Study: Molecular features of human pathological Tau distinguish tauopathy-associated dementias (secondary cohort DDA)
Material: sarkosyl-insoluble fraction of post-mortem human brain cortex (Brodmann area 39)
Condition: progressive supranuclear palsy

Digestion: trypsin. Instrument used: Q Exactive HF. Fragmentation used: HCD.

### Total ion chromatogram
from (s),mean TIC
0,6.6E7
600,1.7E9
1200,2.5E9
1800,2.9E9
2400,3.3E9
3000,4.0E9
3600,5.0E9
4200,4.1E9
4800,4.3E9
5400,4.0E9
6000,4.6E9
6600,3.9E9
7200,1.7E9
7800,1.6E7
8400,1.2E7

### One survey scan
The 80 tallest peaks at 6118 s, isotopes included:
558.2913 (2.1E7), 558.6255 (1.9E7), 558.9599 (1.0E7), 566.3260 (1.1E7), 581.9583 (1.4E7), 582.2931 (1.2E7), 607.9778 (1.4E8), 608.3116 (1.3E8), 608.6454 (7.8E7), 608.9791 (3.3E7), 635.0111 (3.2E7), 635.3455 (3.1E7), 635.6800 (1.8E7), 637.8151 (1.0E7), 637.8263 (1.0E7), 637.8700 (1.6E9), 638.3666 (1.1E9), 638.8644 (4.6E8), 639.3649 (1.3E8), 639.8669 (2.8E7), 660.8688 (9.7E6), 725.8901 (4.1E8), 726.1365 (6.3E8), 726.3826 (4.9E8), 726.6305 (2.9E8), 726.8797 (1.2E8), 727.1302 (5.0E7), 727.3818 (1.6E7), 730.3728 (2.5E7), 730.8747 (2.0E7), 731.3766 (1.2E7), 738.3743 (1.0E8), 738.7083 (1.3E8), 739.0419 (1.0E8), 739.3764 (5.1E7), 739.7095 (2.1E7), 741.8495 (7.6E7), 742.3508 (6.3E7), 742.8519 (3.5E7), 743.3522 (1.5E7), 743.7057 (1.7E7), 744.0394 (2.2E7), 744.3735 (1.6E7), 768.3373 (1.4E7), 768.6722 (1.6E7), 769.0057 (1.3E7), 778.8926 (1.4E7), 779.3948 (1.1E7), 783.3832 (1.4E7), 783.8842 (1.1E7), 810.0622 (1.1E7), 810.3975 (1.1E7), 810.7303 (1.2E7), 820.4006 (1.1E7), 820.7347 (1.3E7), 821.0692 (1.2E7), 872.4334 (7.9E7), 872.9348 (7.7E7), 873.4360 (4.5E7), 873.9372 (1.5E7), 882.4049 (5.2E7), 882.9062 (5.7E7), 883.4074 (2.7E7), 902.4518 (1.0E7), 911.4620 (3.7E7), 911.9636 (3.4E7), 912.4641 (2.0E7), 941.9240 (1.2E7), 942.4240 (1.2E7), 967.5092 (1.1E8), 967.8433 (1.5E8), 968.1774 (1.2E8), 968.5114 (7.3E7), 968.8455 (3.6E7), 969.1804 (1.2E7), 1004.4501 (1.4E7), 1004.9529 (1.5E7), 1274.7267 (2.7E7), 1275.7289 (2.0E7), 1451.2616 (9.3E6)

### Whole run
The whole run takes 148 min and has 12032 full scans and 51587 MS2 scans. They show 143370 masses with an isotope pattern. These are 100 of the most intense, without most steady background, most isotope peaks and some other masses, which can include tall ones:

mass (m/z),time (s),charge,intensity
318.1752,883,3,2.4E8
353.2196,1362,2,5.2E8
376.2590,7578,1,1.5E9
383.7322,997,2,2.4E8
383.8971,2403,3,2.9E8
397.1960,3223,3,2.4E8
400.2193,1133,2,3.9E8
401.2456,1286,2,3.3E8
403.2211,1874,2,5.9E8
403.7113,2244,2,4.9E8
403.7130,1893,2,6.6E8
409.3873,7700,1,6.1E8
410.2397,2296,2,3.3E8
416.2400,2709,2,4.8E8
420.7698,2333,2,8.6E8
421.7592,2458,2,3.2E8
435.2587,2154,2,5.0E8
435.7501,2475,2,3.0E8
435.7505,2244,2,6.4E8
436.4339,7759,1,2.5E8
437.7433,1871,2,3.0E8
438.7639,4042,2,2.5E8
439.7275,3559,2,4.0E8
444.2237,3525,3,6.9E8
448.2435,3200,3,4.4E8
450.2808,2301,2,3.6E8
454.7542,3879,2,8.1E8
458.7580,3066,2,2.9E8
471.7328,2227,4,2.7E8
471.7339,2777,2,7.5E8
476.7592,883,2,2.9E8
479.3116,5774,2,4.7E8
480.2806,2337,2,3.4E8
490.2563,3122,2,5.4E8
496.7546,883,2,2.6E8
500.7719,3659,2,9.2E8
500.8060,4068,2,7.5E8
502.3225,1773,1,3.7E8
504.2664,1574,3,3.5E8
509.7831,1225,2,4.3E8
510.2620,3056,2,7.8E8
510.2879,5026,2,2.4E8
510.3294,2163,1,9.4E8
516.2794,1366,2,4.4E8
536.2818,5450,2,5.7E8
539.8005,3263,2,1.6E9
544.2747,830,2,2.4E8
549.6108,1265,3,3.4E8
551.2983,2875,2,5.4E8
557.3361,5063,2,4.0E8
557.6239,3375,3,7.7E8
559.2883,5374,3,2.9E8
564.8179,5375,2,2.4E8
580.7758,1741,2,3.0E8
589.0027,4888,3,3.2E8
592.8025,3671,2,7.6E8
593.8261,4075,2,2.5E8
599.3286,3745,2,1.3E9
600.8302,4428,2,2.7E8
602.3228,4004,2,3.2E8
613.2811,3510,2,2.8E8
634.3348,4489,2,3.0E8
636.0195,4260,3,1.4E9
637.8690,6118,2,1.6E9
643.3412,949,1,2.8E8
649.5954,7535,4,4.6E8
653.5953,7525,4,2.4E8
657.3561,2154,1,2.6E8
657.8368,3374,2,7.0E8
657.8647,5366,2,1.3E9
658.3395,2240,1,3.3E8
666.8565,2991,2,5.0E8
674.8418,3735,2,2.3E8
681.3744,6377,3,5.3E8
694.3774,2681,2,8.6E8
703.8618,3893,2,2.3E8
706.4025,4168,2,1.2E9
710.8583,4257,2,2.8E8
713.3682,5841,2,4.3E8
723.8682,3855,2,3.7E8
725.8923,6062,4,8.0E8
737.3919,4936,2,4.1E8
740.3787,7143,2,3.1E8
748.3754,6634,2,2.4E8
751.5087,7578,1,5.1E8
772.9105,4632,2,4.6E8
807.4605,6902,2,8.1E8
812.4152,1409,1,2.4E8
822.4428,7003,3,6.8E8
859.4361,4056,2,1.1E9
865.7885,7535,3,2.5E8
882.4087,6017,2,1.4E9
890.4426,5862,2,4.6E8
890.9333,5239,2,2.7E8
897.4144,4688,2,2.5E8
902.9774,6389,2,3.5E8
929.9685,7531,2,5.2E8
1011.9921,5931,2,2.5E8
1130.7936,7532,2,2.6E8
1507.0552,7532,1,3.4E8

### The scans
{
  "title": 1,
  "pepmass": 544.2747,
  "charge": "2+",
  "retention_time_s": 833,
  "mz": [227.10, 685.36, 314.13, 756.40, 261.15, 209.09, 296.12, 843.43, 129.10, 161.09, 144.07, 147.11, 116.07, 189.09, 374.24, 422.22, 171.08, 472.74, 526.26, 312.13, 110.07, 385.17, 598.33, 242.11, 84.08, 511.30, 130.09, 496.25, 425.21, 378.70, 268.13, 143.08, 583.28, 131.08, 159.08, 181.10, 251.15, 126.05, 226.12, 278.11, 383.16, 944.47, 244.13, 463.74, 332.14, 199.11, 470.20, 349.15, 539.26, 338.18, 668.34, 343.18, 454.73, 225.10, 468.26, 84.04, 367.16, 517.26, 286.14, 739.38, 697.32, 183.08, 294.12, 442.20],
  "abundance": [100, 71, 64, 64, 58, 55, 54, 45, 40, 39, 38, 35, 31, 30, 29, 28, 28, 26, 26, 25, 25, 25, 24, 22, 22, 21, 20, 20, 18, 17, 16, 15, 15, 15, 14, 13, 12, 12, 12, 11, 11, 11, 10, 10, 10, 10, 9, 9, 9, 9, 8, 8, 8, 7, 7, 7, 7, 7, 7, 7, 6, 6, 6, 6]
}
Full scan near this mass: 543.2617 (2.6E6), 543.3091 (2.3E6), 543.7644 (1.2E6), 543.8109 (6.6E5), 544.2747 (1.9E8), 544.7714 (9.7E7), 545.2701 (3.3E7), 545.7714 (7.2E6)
Best match: [Acetyl]-TTSASSHLNK
Estimated confidence: 99%
Protein: Glutamine synthetase (GLUL, P15104)
Identified fragments: 227.10 -> b2-H2O, 685.36 -> y6, 314.13 -> b3-H2O, 756.40 -> y7, 261.15 -> y2, 843.43 -> y8, 129.10 -> y1-H2O, 161.09 -> int(TS-CO), 144.07 -> b1, 147.11 -> y1, 116.07 -> a1, 189.09 -> int(TS), 374.24 -> y3, 422.22 -> y8++, 171.08 -> int(TS-H2O), 472.74 -> y9++, 312.13 -> int(SSH), 110.07 -> imm(H), 385.17 -> b4-H2O, 598.33 -> y5, 84.08 -> imm(K-NH3), 511.30 -> y4, 130.09 -> y1-NH3, 425.21 -> int(SSHL), 378.70 -> y7++, 131.08 -> int(SA-CO), 159.08 -> int(SA), 251.15 -> int(HL), 383.16 -> int(ASSH), 944.47 -> y9, 244.13 -> y2-NH3, 463.74 -> y9-H2O++, 332.14 -> b3, 338.18 -> int(SHL), 668.34 -> y6-NH3, 343.18 -> y6++, 225.10 -> int(SH), 739.38 -> y7-NH3, 294.12 -> int(SSH-H2O)

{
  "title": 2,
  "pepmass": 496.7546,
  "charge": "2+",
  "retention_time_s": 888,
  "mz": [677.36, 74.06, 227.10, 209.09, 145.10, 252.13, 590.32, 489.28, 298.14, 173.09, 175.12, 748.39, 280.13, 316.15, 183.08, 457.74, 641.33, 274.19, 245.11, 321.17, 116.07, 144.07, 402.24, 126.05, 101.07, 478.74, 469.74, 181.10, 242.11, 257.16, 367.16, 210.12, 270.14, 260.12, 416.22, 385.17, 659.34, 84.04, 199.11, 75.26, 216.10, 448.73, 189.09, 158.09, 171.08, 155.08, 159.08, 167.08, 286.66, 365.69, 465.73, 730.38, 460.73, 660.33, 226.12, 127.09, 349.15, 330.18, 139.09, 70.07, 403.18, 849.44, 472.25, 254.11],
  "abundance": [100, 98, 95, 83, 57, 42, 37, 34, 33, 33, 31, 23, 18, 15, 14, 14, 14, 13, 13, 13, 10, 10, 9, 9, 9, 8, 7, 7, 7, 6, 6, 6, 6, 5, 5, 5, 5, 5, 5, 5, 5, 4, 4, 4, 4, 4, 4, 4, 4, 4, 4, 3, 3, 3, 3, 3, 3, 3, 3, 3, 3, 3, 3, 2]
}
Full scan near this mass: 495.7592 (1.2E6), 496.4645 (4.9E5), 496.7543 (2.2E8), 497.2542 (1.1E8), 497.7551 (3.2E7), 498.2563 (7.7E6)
Best match: [Acetyl]-TTASTSQVR
Estimated confidence: 99%
Protein: Ferritin heavy chain (FTH1, P02794)
Identified fragments: 677.36 -> y6, 74.06 -> imm(T), 227.10 -> b2-H2O, 145.10 -> int(TA-CO), 590.32 -> y5, 489.28 -> y4, 298.14 -> b3-H2O, 173.09 -> int(TA), 175.12 -> y1, 748.39 -> y7, 316.15 -> b3, 274.19 -> y2, 245.11 -> b2, 116.07 -> a1, 144.07 -> b1, 402.24 -> y3, 101.07 -> imm(Q), 242.11 -> int(TAS-H2O), 257.16 -> y2-NH3, 260.12 -> int(TAS), 416.22 -> y8-H2O++, 385.17 -> b4-H2O, 659.34 -> y6-H2O, 84.04 -> imm(Q-NH3), 216.10 -> int(SQ), 189.09 -> int(ST), 158.09 -> y1-NH3, 171.08 -> int(ST-H2O), 155.08 -> int(TA-H2O), 159.08 -> int(AS), 286.66 -> y5-H2O++, 365.69 -> y7-H2O++, 730.38 -> y7-H2O, 660.33 -> y6-NH3, 330.18 -> y6-H2O++, 403.18 -> b4, 849.44 -> y8, 472.25 -> y4-NH3

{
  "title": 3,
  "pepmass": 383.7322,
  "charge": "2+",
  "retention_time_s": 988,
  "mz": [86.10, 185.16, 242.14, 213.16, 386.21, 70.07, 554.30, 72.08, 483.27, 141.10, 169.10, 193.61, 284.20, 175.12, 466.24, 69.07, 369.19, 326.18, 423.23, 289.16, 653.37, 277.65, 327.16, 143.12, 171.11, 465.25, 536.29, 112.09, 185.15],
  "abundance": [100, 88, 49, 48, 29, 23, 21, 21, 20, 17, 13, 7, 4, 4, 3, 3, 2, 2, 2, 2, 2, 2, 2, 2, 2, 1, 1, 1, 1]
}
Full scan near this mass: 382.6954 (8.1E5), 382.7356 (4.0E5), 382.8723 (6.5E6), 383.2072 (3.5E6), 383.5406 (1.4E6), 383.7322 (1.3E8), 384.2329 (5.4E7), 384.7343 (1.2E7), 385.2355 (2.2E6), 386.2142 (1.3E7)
Best match: IVAPPGGR
Estimated confidence: 99%
Protein: Dihydropyrimidinase-related protein 1 (CRMP1, Q14194) (or a close relative)
Identified fragments: 86.10 -> imm(L/I), 185.16 -> a2, 242.14 -> y5++, 213.16 -> b2, 386.21 -> y4, 70.07 -> imm(P), 554.30 -> y6, 72.08 -> imm(V), 483.27 -> y5, 141.10 -> int(AP-CO), 169.10 -> int(AP), 193.61 -> y4++, 284.20 -> b3, 175.12 -> y1, 466.24 -> y5-NH3, 369.19 -> y4-NH3, 289.16 -> y3, 653.37 -> y7, 277.65 -> y6++, 143.12 -> int(VA-CO), 171.11 -> int(VA), 112.09 -> imm(R-NH3)

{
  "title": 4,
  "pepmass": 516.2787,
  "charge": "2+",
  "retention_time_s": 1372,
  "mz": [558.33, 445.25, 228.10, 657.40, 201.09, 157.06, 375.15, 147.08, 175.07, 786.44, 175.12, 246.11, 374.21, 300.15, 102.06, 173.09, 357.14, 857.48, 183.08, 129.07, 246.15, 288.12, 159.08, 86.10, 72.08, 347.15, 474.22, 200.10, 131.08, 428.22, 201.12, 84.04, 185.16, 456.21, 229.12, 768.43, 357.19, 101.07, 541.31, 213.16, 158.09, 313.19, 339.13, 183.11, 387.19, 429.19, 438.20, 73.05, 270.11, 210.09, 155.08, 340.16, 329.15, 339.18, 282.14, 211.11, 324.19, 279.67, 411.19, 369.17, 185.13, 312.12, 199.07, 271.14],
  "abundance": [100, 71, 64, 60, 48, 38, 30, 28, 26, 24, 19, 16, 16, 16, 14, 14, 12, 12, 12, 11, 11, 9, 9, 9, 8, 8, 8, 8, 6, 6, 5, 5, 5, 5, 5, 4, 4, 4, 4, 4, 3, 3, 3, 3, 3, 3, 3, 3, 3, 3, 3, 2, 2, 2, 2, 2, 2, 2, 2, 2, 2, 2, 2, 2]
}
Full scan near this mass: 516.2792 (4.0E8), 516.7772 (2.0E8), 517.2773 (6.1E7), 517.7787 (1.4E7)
Best match: SSAEVIAQAR
Estimated confidence: 99%
Protein: Dihydropyrimidinase-related protein 2 (DPYSL2, Q16555)
Identified fragments: 558.33 -> y5, 445.25 -> y4, 228.10 -> b3-H2O, 657.40 -> y6, 201.09 -> int(AE), 157.06 -> b2-H2O, 375.15 -> b4, 147.08 -> a2, 175.07 -> b2, 786.44 -> y7, 175.12 -> y1, 246.11 -> b3, 374.21 -> y3, 300.15 -> int(AEV), 102.06 -> imm(E), 173.09 -> int(AE-CO), 357.14 -> b4-H2O, 857.48 -> y8, 183.08 -> int(AE-H2O), 246.15 -> y2, 288.12 -> int(SAE), 159.08 -> int(SA), 86.10 -> imm(L/I), 72.08 -> imm(V), 347.15 -> a4, 474.22 -> b5, 200.10 -> int(AQ), 131.08 -> int(SA-CO), 428.22 -> y4-NH3, 201.12 -> int(EV-CO), 84.04 -> imm(E-H2O), 185.16 -> int(VI-CO), 456.21 -> b5-H2O, 229.12 -> int(EV), 768.43 -> y7-H2O, 357.19 -> y3-NH3, 101.07 -> imm(Q), 541.31 -> y5-NH3, 213.16 -> int(VI), 158.09 -> y1-NH3, 313.19 -> int(IAQ), 387.19 -> int(SAEV), 270.11 -> int(SAE-H2O), 282.14 -> int(AEV-H2O), 211.11 -> int(EV-H2O), 279.67 -> y5++, 185.13 -> int(IA), 271.14 -> int(AQA)

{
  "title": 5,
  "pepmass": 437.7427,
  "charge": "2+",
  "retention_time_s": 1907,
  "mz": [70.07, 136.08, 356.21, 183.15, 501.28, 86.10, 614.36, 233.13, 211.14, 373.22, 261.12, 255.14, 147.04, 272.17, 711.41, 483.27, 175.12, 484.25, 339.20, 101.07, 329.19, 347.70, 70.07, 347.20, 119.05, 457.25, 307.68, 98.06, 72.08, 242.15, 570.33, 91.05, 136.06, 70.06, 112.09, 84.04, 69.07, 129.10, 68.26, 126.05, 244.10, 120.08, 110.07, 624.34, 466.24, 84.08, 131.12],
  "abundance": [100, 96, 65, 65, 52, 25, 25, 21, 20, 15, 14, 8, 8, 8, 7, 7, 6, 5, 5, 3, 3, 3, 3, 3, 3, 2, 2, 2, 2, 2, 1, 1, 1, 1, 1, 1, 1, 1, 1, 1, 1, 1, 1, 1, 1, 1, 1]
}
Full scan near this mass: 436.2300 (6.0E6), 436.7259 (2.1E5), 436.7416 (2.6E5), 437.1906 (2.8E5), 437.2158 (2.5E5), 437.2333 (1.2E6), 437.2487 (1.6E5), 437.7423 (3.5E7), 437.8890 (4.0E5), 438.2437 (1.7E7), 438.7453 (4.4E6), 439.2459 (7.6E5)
Best match: YPIQTPR
Estimated confidence: 99%
Protein: Brevican core protein (BCAN, Q96GW7) (or a close relative)
Identified fragments: 70.07 -> imm(P), 136.08 -> imm(Y), 356.21 -> y6++, 183.15 -> int(PI-CO), 501.28 -> y4, 86.10 -> imm(L/I), 614.36 -> y5, 233.13 -> a2, 211.14 -> int(PI), 373.22 -> y3, 261.12 -> b2, 255.14 -> y2-NH3, 272.17 -> y2, 711.41 -> y6, 483.27 -> y4-H2O, 175.12 -> y1, 484.25 -> b4-H2O, 339.20 -> int(PIQ), 101.07 -> imm(Q), 347.70 -> y6-NH3++, 347.20 -> y6-H2O++, 307.68 -> y5++, 242.15 -> int(IQ), 112.09 -> imm(R-NH3), 84.04 -> imm(Q-NH3)

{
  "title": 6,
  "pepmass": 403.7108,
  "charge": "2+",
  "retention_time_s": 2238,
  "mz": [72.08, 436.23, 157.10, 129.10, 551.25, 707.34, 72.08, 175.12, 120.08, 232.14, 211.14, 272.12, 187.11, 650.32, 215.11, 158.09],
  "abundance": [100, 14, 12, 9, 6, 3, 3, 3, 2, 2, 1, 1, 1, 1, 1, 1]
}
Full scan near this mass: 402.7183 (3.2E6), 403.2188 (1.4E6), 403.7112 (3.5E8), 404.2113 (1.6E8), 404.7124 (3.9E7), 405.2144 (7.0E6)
Best match: VGVN[Deamidated]GFGR
Estimated confidence: 99%
Protein: Glyceraldehyde-3-phosphate dehydrogenase (GAPDH, P04406)
Identified fragments: 72.08 -> imm(V), 436.23 -> y4, 157.10 -> b2, 129.10 -> a2, 551.25 -> y5, 707.34 -> y7, 175.12 -> y1, 120.08 -> imm(F), 232.14 -> y2, 272.12 -> int(GVN[Deamidated]), 650.32 -> y6, 215.11 -> y2-NH3, 158.09 -> y1-NH3

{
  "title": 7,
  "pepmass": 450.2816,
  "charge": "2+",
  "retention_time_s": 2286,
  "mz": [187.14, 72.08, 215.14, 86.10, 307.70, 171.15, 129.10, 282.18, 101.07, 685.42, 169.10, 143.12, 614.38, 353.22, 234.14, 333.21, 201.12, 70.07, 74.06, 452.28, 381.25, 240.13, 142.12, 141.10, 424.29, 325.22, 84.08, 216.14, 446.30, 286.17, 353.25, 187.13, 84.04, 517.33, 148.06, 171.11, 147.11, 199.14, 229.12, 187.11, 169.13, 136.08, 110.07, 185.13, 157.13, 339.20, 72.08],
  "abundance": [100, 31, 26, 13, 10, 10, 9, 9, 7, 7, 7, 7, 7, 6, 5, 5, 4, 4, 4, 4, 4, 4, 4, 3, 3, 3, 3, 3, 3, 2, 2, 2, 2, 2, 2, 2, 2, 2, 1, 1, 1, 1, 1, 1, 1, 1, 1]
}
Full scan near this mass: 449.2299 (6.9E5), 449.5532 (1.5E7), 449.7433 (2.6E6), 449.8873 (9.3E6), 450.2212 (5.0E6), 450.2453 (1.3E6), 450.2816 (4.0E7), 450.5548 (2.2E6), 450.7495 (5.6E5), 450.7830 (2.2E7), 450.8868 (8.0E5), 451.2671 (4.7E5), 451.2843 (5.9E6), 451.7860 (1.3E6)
Best match: TIAPALVSK
Estimated confidence: 99%
Protein: Alpha-enolase (ENO1, P06733)
Identified fragments: 187.14 -> a2, 72.08 -> imm(V), 215.14 -> b2, 86.10 -> imm(L/I), 307.70 -> y6++, 129.10 -> y1-H2O, 282.18 -> int(IAP), 685.42 -> y7, 169.10 -> int(AP), 614.38 -> y6, 353.22 -> int(IAPA), 234.14 -> y2, 333.21 -> y3, 70.07 -> imm(P), 74.06 -> a1, 381.25 -> int(PALV), 240.13 -> int(APA), 141.10 -> int(AP-CO), 84.08 -> imm(K-NH3), 216.14 -> y2-H2O, 446.30 -> y4, 286.17 -> b3, 517.33 -> y5, 147.11 -> y1, 187.11 -> int(VS), 185.13 -> int(IA), 157.13 -> int(IA-CO)

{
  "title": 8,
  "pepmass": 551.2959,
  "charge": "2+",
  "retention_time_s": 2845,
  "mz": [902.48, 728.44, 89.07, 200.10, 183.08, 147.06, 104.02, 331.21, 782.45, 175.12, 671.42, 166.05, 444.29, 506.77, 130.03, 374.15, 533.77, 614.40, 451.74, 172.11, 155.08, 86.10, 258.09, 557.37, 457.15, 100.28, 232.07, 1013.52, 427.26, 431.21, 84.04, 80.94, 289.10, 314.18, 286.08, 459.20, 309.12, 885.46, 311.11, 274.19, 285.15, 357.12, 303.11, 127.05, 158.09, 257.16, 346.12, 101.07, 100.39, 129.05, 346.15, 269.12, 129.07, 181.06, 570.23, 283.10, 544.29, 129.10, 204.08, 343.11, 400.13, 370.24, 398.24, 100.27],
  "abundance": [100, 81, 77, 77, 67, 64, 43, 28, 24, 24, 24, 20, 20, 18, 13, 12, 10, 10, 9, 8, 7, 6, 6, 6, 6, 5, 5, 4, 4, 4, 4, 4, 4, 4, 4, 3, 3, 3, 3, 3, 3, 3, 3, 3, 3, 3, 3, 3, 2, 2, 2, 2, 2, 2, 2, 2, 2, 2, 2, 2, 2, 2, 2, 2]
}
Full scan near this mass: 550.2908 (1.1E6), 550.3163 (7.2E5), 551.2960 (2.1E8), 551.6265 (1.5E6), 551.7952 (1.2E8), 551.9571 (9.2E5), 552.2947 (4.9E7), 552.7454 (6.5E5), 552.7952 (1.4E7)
Best match: AQC[Propionamide]GGGLLGVR
Estimated confidence: 99%
Protein: Versican core protein (VCAN, P13611)
Identified fragments: 902.48 -> y9, 728.44 -> y8, 200.10 -> b2, 183.08 -> b2-NH3, 331.21 -> y3, 175.12 -> y1, 671.42 -> y7, 444.29 -> y4, 374.15 -> b3, 614.40 -> y6, 451.74 -> y9++, 172.11 -> a2, 86.10 -> imm(L/I), 557.37 -> y5, 232.07 -> int(C[Propionamide]G), 1013.52 -> y10-NH3, 427.26 -> y4-NH3, 84.04 -> imm(Q-NH3), 289.10 -> int(C[Propionamide]GG), 314.18 -> y3-NH3, 885.46 -> y9-NH3, 274.19 -> y2, 285.15 -> int(GGGL), 357.12 -> b3-NH3, 303.11 -> int(QC[Propionamide]), 158.09 -> y1-NH3, 257.16 -> y2-NH3, 346.12 -> int(C[Propionamide]GGG), 101.07 -> imm(Q), 346.15 -> a3, 204.08 -> int(C[Propionamide]G-CO)

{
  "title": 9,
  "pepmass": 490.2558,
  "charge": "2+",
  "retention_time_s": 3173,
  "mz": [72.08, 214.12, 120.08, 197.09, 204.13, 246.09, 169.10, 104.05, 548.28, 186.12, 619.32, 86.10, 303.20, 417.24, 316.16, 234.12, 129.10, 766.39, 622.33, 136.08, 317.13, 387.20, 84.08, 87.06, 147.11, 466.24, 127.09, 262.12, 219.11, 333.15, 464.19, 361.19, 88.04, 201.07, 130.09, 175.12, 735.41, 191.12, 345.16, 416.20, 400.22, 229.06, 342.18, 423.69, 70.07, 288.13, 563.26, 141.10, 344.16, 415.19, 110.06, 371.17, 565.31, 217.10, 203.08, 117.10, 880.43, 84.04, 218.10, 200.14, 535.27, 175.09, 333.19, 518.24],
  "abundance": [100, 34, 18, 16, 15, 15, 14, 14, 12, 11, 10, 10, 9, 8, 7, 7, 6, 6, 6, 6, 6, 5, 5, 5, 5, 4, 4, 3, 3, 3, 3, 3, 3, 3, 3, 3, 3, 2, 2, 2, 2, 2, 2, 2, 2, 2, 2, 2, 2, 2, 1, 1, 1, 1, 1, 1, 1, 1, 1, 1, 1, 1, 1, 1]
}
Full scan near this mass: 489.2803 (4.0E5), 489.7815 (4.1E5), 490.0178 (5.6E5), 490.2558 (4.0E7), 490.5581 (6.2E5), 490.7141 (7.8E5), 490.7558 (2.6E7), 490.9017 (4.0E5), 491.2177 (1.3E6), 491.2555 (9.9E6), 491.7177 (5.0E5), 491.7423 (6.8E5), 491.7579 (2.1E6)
Best match: VNFAMNVGK
Estimated confidence: 99%
Protein: Pyruvate kinase PKM (PKM, P14618)
Identified fragments: 72.08 -> imm(V), 214.12 -> b2, 120.08 -> imm(F), 197.09 -> b2-NH3, 204.13 -> y2, 104.05 -> imm(M), 548.28 -> y5, 186.12 -> a2, 619.32 -> y6, 303.20 -> y3, 417.24 -> y4, 234.12 -> int(NF-CO), 129.10 -> y1-H2O, 766.39 -> y7, 317.13 -> int(AMN), 84.08 -> imm(K-NH3), 87.06 -> imm(N), 147.11 -> y1, 262.12 -> int(NF), 219.11 -> int(FA), 333.15 -> int(NFA), 361.19 -> b3, 130.09 -> y1-NH3, 191.12 -> int(FA-CO), 345.16 -> int(MNV), 400.22 -> y4-NH3, 563.26 -> b5, 344.16 -> b3-NH3, 415.19 -> b4-NH3, 203.08 -> int(AM), 880.43 -> y8, 535.27 -> a5, 175.09 -> int(AM-CO), 333.19 -> a3
Probably mixed in: MNLGVGAYR [z=2] - 175.12 -> y1, 246.09 -> b2, 416.20 -> b4, 466.24 -> y4, 565.31 -> y5, 622.33 -> y6, 735.41 -> y7

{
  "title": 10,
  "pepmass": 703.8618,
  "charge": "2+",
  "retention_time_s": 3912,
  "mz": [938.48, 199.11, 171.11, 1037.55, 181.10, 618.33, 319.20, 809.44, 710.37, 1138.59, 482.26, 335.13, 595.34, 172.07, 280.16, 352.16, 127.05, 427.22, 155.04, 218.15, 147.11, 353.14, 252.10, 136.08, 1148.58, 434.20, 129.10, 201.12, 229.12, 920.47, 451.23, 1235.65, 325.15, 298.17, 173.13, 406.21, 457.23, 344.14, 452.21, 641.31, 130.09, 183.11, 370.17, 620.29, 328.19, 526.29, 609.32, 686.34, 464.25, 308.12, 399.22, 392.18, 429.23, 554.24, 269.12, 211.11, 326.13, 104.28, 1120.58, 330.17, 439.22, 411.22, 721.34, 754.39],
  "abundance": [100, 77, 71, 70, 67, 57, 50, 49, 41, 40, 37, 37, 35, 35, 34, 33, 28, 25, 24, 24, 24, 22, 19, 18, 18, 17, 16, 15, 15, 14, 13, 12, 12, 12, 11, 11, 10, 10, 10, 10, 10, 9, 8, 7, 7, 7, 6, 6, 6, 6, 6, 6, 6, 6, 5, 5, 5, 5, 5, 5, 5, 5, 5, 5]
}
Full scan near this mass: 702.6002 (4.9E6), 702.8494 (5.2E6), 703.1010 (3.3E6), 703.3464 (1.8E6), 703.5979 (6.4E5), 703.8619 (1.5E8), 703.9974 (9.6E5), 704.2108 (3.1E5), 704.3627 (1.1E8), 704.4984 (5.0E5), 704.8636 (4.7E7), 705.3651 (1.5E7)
Best match: GNPTVEVDLYTAK
Estimated confidence: 99%
Protein: Gamma-enolase (ENO2, P09104)
Identified fragments: 938.48 -> y8, 199.11 -> int(PT), 171.11 -> int(PT-CO), 1037.55 -> y9, 181.10 -> int(PT-H2O), 618.33 -> y11++, 319.20 -> y3, 809.44 -> y7, 710.37 -> y6, 1138.59 -> y10, 482.26 -> y4, 595.34 -> y5, 172.07 -> b2, 280.16 -> int(PTV-H2O), 352.16 -> b4-H2O, 427.22 -> int(PTVE), 155.04 -> b2-NH3, 218.15 -> y2, 147.11 -> y1, 353.14 -> b4-NH3, 252.10 -> b3-NH3, 136.08 -> imm(Y), 129.10 -> y1-H2O, 201.12 -> y2-NH3, 229.12 -> int(VE), 920.47 -> y8-H2O, 451.23 -> b5-H2O, 1235.65 -> y11, 298.17 -> int(PTV), 457.23 -> int(EVDL), 344.14 -> int(EVD), 452.21 -> b5-NH3, 641.31 -> int(PTVEVD), 130.09 -> y1-NH3, 370.17 -> b4, 328.19 -> int(VEV), 609.32 -> y11-H2O++, 464.25 -> y4-H2O, 392.18 -> int(DLY), 429.23 -> int(TVEV), 269.12 -> b3, 211.11 -> int(VE-H2O), 1120.58 -> y10-H2O, 330.17 -> int(TVE)

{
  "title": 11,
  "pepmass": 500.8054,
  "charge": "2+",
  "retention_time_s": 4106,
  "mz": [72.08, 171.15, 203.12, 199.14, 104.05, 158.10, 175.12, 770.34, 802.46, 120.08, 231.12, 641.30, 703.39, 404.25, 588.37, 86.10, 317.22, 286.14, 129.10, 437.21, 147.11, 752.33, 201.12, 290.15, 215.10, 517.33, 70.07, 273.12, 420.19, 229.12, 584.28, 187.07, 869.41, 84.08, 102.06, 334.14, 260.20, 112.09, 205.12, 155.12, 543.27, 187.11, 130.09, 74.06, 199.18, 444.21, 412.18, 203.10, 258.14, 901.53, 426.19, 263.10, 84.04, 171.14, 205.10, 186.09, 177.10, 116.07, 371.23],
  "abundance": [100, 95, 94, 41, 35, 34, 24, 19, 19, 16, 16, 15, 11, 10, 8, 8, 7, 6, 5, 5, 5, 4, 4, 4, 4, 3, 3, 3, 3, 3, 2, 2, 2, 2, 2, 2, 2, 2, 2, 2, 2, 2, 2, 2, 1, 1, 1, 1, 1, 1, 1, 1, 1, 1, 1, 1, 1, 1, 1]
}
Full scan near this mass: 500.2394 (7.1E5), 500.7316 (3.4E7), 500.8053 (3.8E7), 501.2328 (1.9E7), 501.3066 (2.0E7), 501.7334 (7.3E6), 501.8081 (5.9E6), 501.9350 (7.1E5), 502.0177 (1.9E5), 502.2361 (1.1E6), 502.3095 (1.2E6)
Best match: VVVDALSGLK
Estimated confidence: 99%
Protein: Creatine kinase U-type, mitochondrial (CKMT1A, P12532)
Identified fragments: 72.08 -> imm(V), 171.15 -> a2, 199.14 -> b2, 802.46 -> y8, 703.39 -> y7, 404.25 -> y4, 588.37 -> y6, 86.10 -> imm(L/I), 317.22 -> y3, 286.14 -> int(VDA), 129.10 -> y1-H2O, 147.11 -> y1, 201.12 -> int(LS), 215.10 -> int(VD), 517.33 -> y5, 187.07 -> int(DA), 84.08 -> imm(K-NH3), 260.20 -> y2, 187.11 -> int(VD-CO), 130.09 -> y1-NH3, 258.14 -> int(LSG), 901.53 -> y9, 371.23 -> int(LSGL)
Probably mixed in: MVEGFFDR [z=2] - 175.12 -> y1, 231.12 -> b2, 290.15 -> y2, 437.21 -> y3, 584.28 -> y4, 641.30 -> y5, 770.34 -> y6, 869.41 -> y7

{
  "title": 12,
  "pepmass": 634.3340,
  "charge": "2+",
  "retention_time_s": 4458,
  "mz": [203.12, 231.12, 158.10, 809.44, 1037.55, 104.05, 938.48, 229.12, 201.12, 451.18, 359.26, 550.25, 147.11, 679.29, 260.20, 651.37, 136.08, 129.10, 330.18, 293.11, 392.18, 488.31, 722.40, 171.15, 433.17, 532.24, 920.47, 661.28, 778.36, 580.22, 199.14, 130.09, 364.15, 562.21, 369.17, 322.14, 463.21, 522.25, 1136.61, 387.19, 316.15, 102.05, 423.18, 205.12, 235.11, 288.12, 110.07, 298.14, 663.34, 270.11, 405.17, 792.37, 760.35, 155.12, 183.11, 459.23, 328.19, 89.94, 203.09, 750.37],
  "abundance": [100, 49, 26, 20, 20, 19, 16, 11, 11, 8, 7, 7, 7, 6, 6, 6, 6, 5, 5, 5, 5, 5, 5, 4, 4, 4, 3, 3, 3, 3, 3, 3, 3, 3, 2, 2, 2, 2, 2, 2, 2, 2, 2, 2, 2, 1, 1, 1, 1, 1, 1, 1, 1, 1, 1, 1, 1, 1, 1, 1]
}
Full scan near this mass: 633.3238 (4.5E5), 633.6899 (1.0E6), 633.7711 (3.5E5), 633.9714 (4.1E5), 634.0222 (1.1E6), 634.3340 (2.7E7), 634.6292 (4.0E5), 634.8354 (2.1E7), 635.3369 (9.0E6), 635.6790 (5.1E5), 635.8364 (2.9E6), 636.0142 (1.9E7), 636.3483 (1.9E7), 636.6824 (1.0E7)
Best match: MVVESAYEVIK
Estimated confidence: 99%
Protein: L-lactate dehydrogenase B chain (LDHB, P07195)
Identified fragments: 203.12 -> a2, 231.12 -> b2, 809.44 -> y7, 1037.55 -> y9, 104.05 -> imm(M), 938.48 -> y8, 229.12 -> int(VE), 201.12 -> int(VE-CO), 451.18 -> int(ESAY), 359.26 -> y3, 147.11 -> y1, 260.20 -> y2, 651.37 -> y5, 136.08 -> imm(Y), 129.10 -> y1-H2O, 330.18 -> b3, 293.11 -> int(YE), 392.18 -> int(YEV), 488.31 -> y4, 722.40 -> y6, 171.15 -> int(VV-CO), 920.47 -> y8-H2O, 199.14 -> int(VV), 130.09 -> y1-NH3, 364.15 -> int(AYE), 322.14 -> int(SAY), 463.21 -> int(AYEV), 1136.61 -> y10, 387.19 -> int(VESA), 316.15 -> int(VES), 102.05 -> imm(E), 235.11 -> int(AY), 288.12 -> int(ESA), 298.14 -> int(VES-H2O), 270.11 -> int(ESA-H2O), 459.23 -> b4, 328.19 -> int(VVE)

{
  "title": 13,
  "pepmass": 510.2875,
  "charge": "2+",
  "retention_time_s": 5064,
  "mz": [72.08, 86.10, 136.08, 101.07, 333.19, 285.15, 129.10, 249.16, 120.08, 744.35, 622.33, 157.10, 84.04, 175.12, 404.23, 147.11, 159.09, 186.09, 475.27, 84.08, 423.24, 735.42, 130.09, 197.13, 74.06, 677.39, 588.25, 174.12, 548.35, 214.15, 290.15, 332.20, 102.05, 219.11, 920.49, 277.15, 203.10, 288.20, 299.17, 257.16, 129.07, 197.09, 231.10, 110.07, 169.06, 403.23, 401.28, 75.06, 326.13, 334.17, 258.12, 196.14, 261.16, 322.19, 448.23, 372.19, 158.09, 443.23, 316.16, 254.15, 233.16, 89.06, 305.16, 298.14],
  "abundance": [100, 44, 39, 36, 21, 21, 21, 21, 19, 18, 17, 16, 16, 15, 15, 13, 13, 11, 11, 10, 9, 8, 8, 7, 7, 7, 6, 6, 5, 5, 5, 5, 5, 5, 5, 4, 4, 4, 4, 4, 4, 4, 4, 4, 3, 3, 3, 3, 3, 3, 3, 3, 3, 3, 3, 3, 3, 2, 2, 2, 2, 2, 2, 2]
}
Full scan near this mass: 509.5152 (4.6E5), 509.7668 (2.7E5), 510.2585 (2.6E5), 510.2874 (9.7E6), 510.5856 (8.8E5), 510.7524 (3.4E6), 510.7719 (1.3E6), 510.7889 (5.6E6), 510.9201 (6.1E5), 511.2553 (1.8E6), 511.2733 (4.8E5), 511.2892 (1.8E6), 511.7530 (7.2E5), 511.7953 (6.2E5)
Best match: VGQIFAAWK
Estimated confidence: 50%
Not ruled out: VGQLFAAWK (confidence 50%)
The sequence fits with Ile and with Leu.
Protein: Hyaluronan and proteoglycan link protein 1 (HAPLN1, P10915) (or a close relative)
Identified fragments (first sequence): 72.08 -> imm(V), 86.10 -> imm(L/I), 101.07 -> imm(Q), 333.19 -> y2, 285.15 -> b3, 129.10 -> a2, 120.08 -> imm(F), 622.33 -> y5, 157.10 -> b2, 84.04 -> imm(Q-NH3), 404.23 -> y3, 147.11 -> y1, 159.09 -> imm(W), 186.09 -> int(GQ), 475.27 -> y4, 84.08 -> imm(K-NH3), 735.42 -> y6, 130.09 -> y1-NH3, 290.15 -> int(FAA), 332.20 -> int(IFA), 219.11 -> int(FA), 920.49 -> y8, 299.17 -> int(GQI), 257.16 -> a3, 403.23 -> int(IFAA), 258.12 -> int(AW), 261.16 -> int(IF), 158.09 -> int(GQ-CO), 316.16 -> y2-NH3, 233.16 -> int(IF-CO)

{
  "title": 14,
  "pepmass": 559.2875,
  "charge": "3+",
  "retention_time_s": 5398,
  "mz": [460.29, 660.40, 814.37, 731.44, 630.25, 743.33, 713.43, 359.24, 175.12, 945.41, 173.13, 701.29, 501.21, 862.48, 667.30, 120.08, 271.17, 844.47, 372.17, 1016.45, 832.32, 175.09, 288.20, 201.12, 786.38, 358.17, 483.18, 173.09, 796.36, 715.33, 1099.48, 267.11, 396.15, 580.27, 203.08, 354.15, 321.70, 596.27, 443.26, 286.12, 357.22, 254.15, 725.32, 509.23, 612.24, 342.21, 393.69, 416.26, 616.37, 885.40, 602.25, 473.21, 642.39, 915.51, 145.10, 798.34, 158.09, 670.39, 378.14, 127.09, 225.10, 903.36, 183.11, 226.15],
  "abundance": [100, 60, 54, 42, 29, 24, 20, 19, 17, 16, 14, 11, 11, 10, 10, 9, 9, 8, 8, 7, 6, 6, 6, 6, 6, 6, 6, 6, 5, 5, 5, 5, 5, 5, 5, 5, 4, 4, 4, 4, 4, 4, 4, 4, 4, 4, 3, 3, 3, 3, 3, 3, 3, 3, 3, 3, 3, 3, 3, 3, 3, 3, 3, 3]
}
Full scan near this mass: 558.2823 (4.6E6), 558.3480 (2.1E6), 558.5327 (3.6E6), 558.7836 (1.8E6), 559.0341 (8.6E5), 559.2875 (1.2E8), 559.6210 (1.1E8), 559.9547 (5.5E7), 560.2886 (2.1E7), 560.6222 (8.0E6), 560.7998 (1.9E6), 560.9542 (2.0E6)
Best match: FSHEEIAMATVTALR
Estimated confidence: 99%
Protein: Fructose-bisphosphate aldolase A (ALDOA, P04075)
Identified fragments: 460.29 -> y4, 660.40 -> y6, 814.37 -> b7, 731.44 -> y7, 630.25 -> b5, 743.33 -> b6, 713.43 -> y7-H2O, 359.24 -> y3, 175.12 -> y1, 945.41 -> b8, 173.13 -> int(TV-CO), 501.21 -> b4, 862.48 -> y8, 120.08 -> imm(F), 271.17 -> y2-NH3, 844.47 -> y8-H2O, 372.17 -> b3, 1016.45 -> b9, 175.09 -> int(AM-CO), 288.20 -> y2, 201.12 -> int(TV), 786.38 -> a7, 483.18 -> int(SHEE), 173.09 -> int(AT), 796.36 -> b7-H2O, 1099.48 -> b10-H2O, 267.11 -> int(HE), 396.15 -> int(HEE), 203.08 -> int(AM), 354.15 -> b3-H2O, 321.70 -> y6-H2O++, 443.26 -> y4-NH3, 357.22 -> y7-H2O++, 725.32 -> b6-H2O, 509.23 -> int(HEEI), 612.24 -> b5-H2O, 342.21 -> y3-NH3, 602.25 -> a5, 473.21 -> b8++, 642.39 -> y6-H2O, 145.10 -> int(AT-CO), 158.09 -> y1-NH3, 378.14 -> int(HEE-H2O), 225.10 -> int(SH), 183.11 -> int(TV-H2O)

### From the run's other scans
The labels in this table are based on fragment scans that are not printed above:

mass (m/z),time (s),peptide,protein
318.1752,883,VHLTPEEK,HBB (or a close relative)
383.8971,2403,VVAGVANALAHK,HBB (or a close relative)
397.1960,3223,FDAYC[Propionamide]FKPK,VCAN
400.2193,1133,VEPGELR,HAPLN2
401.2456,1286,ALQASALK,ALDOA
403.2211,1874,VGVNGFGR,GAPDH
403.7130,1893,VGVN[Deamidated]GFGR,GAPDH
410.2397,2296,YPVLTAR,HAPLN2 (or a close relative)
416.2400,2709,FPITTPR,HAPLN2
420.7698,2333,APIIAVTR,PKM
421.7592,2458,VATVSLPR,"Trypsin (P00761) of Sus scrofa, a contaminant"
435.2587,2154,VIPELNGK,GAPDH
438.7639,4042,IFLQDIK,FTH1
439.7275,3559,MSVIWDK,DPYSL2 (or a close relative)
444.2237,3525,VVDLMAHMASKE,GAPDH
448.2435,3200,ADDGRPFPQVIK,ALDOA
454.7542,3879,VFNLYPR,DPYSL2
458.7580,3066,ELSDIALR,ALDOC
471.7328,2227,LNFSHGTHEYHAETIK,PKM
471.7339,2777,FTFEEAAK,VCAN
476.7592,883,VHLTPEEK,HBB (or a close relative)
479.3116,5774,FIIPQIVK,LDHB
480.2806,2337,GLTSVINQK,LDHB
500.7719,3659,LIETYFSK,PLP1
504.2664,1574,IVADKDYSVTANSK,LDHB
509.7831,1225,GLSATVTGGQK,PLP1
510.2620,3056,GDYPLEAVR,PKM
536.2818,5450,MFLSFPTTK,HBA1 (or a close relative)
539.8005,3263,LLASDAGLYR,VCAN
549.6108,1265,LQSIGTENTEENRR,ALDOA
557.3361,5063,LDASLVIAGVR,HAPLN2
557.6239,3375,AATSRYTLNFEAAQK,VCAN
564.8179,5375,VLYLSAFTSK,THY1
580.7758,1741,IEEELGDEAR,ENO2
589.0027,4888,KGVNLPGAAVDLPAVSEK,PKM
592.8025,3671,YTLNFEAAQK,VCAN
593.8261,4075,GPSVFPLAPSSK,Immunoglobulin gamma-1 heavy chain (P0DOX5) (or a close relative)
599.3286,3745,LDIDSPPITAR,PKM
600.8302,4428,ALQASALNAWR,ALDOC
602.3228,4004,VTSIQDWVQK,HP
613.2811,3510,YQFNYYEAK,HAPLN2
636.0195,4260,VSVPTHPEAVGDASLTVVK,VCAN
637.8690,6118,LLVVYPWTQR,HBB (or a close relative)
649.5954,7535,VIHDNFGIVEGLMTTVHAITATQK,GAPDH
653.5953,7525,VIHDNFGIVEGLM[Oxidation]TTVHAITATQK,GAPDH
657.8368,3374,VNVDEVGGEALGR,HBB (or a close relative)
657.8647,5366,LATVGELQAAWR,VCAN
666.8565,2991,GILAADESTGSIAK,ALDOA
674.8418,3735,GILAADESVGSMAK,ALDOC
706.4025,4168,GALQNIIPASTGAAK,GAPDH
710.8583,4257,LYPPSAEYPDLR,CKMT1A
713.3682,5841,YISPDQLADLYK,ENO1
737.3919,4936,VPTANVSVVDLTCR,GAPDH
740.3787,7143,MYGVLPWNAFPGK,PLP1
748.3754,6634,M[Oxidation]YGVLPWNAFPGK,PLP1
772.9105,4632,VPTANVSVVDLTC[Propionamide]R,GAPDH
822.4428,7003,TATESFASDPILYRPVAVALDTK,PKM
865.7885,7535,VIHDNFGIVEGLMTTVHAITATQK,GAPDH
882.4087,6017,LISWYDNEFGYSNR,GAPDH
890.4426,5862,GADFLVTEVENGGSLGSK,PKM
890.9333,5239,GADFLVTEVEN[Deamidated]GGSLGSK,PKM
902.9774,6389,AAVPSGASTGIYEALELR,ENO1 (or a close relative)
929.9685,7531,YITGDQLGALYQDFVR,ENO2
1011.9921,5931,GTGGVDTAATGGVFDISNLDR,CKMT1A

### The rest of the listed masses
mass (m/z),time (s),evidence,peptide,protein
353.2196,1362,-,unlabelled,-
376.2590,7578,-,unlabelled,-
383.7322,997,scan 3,IVAPPGGR,CRMP1 (or a close relative)
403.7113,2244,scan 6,VGVN[Deamidated]GFGR,GAPDH
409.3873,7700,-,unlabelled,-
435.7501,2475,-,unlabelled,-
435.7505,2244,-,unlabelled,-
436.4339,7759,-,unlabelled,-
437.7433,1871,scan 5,YPIQTPR,BCAN (or a close relative)
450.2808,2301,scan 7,TIAPALVSK,ENO1
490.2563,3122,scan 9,VNFAMNVGK,PKM
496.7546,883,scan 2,[Acetyl]-TTASTSQVR,FTH1
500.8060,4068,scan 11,VVVDALSGLK,CKMT1A
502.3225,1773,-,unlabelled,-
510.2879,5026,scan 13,VGQIFAAWK (I or L uncertain),HAPLN1 (or a close relative)
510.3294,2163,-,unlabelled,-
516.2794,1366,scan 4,SSAEVIAQAR,DPYSL2
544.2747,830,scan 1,[Acetyl]-TTSASSHLNK,GLUL
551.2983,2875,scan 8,AQC[Propionamide]GGGLLGVR,VCAN
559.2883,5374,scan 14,FSHEEIAMATVTALR,ALDOA
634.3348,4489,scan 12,MVVESAYEVIK,LDHB
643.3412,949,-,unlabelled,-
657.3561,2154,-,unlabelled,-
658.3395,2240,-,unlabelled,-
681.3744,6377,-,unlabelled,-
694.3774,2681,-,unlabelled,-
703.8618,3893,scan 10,GNPTVEVDLYTAK,ENO2
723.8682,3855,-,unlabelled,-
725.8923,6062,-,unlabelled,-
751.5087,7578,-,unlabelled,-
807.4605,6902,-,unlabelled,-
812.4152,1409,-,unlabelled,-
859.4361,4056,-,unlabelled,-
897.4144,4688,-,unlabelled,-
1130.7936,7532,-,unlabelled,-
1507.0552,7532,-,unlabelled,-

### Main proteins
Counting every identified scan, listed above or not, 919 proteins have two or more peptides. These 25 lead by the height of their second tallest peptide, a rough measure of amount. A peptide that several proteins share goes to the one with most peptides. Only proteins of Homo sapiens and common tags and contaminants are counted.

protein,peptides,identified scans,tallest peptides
"Versican core protein (VCAN, P13611)",55,626,1.6E9 1.4E9 1.3E9
"Glyceraldehyde-3-phosphate dehydrogenase (GAPDH, P04406)",53,980,1.4E9 1.2E9 1.0E9
"Dihydropyrimidinase-related protein 1 (CRMP1, Q14194)",44,237,1.0E9 9.1E8 4.3E8
"Pyruvate kinase PKM (PKM, P14618)",69,767,1.3E9 8.6E8 8.6E8
"Dihydropyrimidinase-related protein 2 (DPYSL2, Q16555)",33,691,8.8E8 8.1E8 7.9E8
"Hemoglobin subunit beta (HBB, P68871)",17,183,1.6E9 7.0E8 7.0E8
"Fructose-bisphosphate aldolase A (ALDOA, P04075)",43,313,6.5E8 5.0E8 4.4E8
"Hemoglobin subunit alpha (HBA1, P69905)",14,175,5.7E8 4.9E8 4.3E8
"Myelin proteolipid protein (PLP1, P60201)",8,78,9.2E8 4.3E8 3.1E8
"L-lactate dehydrogenase B chain (LDHB, P07195)",19,204,4.7E8 4.2E8 3.5E8
"Hyaluronan and proteoglycan link protein 2 (HAPLN2, Q9GZV7)",32,264,4.8E8 4.0E8 3.9E8
"Alpha-enolase (ENO1, P06733)",41,352,4.3E8 3.6E8 3.5E8
"Haptoglobin (HP, P00738)",32,163,4.3E8 3.2E8 1.9E8
"Gamma-enolase (ENO2, P09104)",27,241,5.2E8 3.0E8 2.3E8
"Creatine kinase U-type, mitochondrial (CKMT1A, P12532)",24,213,7.5E8 2.8E8 2.5E8
"Fructose-bisphosphate aldolase C (ALDOC, P09972)",33,178,2.9E8 2.7E8 2.6E8
"Ferritin heavy chain (FTH1, P02794)",17,102,2.6E8 2.5E8 2.0E8
"Myelin basic protein (MBP, P02686)",18,98,3.3E8 2.2E8 2.1E8
"Malate dehydrogenase, cytoplasmic (MDH1, P40925)",23,142,3.2E8 2.1E8 1.9E8
"Triosephosphate isomerase (TPI1, P60174)",20,117,2.1E8 2.0E8 1.2E8
"Proteasome subunit alpha type-6 (PSMA6, P60900)",16,74,2.3E8 2.0E8 1.1E8
"Glutamate dehydrogenase 1, mitochondrial (GLUD1, P00367)",40,254,1.8E8 1.8E8 1.6E8
"Actin, cytoplasmic 2 (ACTG1, P63261)",23,137,2.3E8 1.8E8 1.7E8
"Albumin (ALB, P02768)",40,155,2.1E8 1.7E8 1.3E8
"Glutamine synthetase (GLUL, P15104)",21,92,2.4E8 1.7E8 1.2E8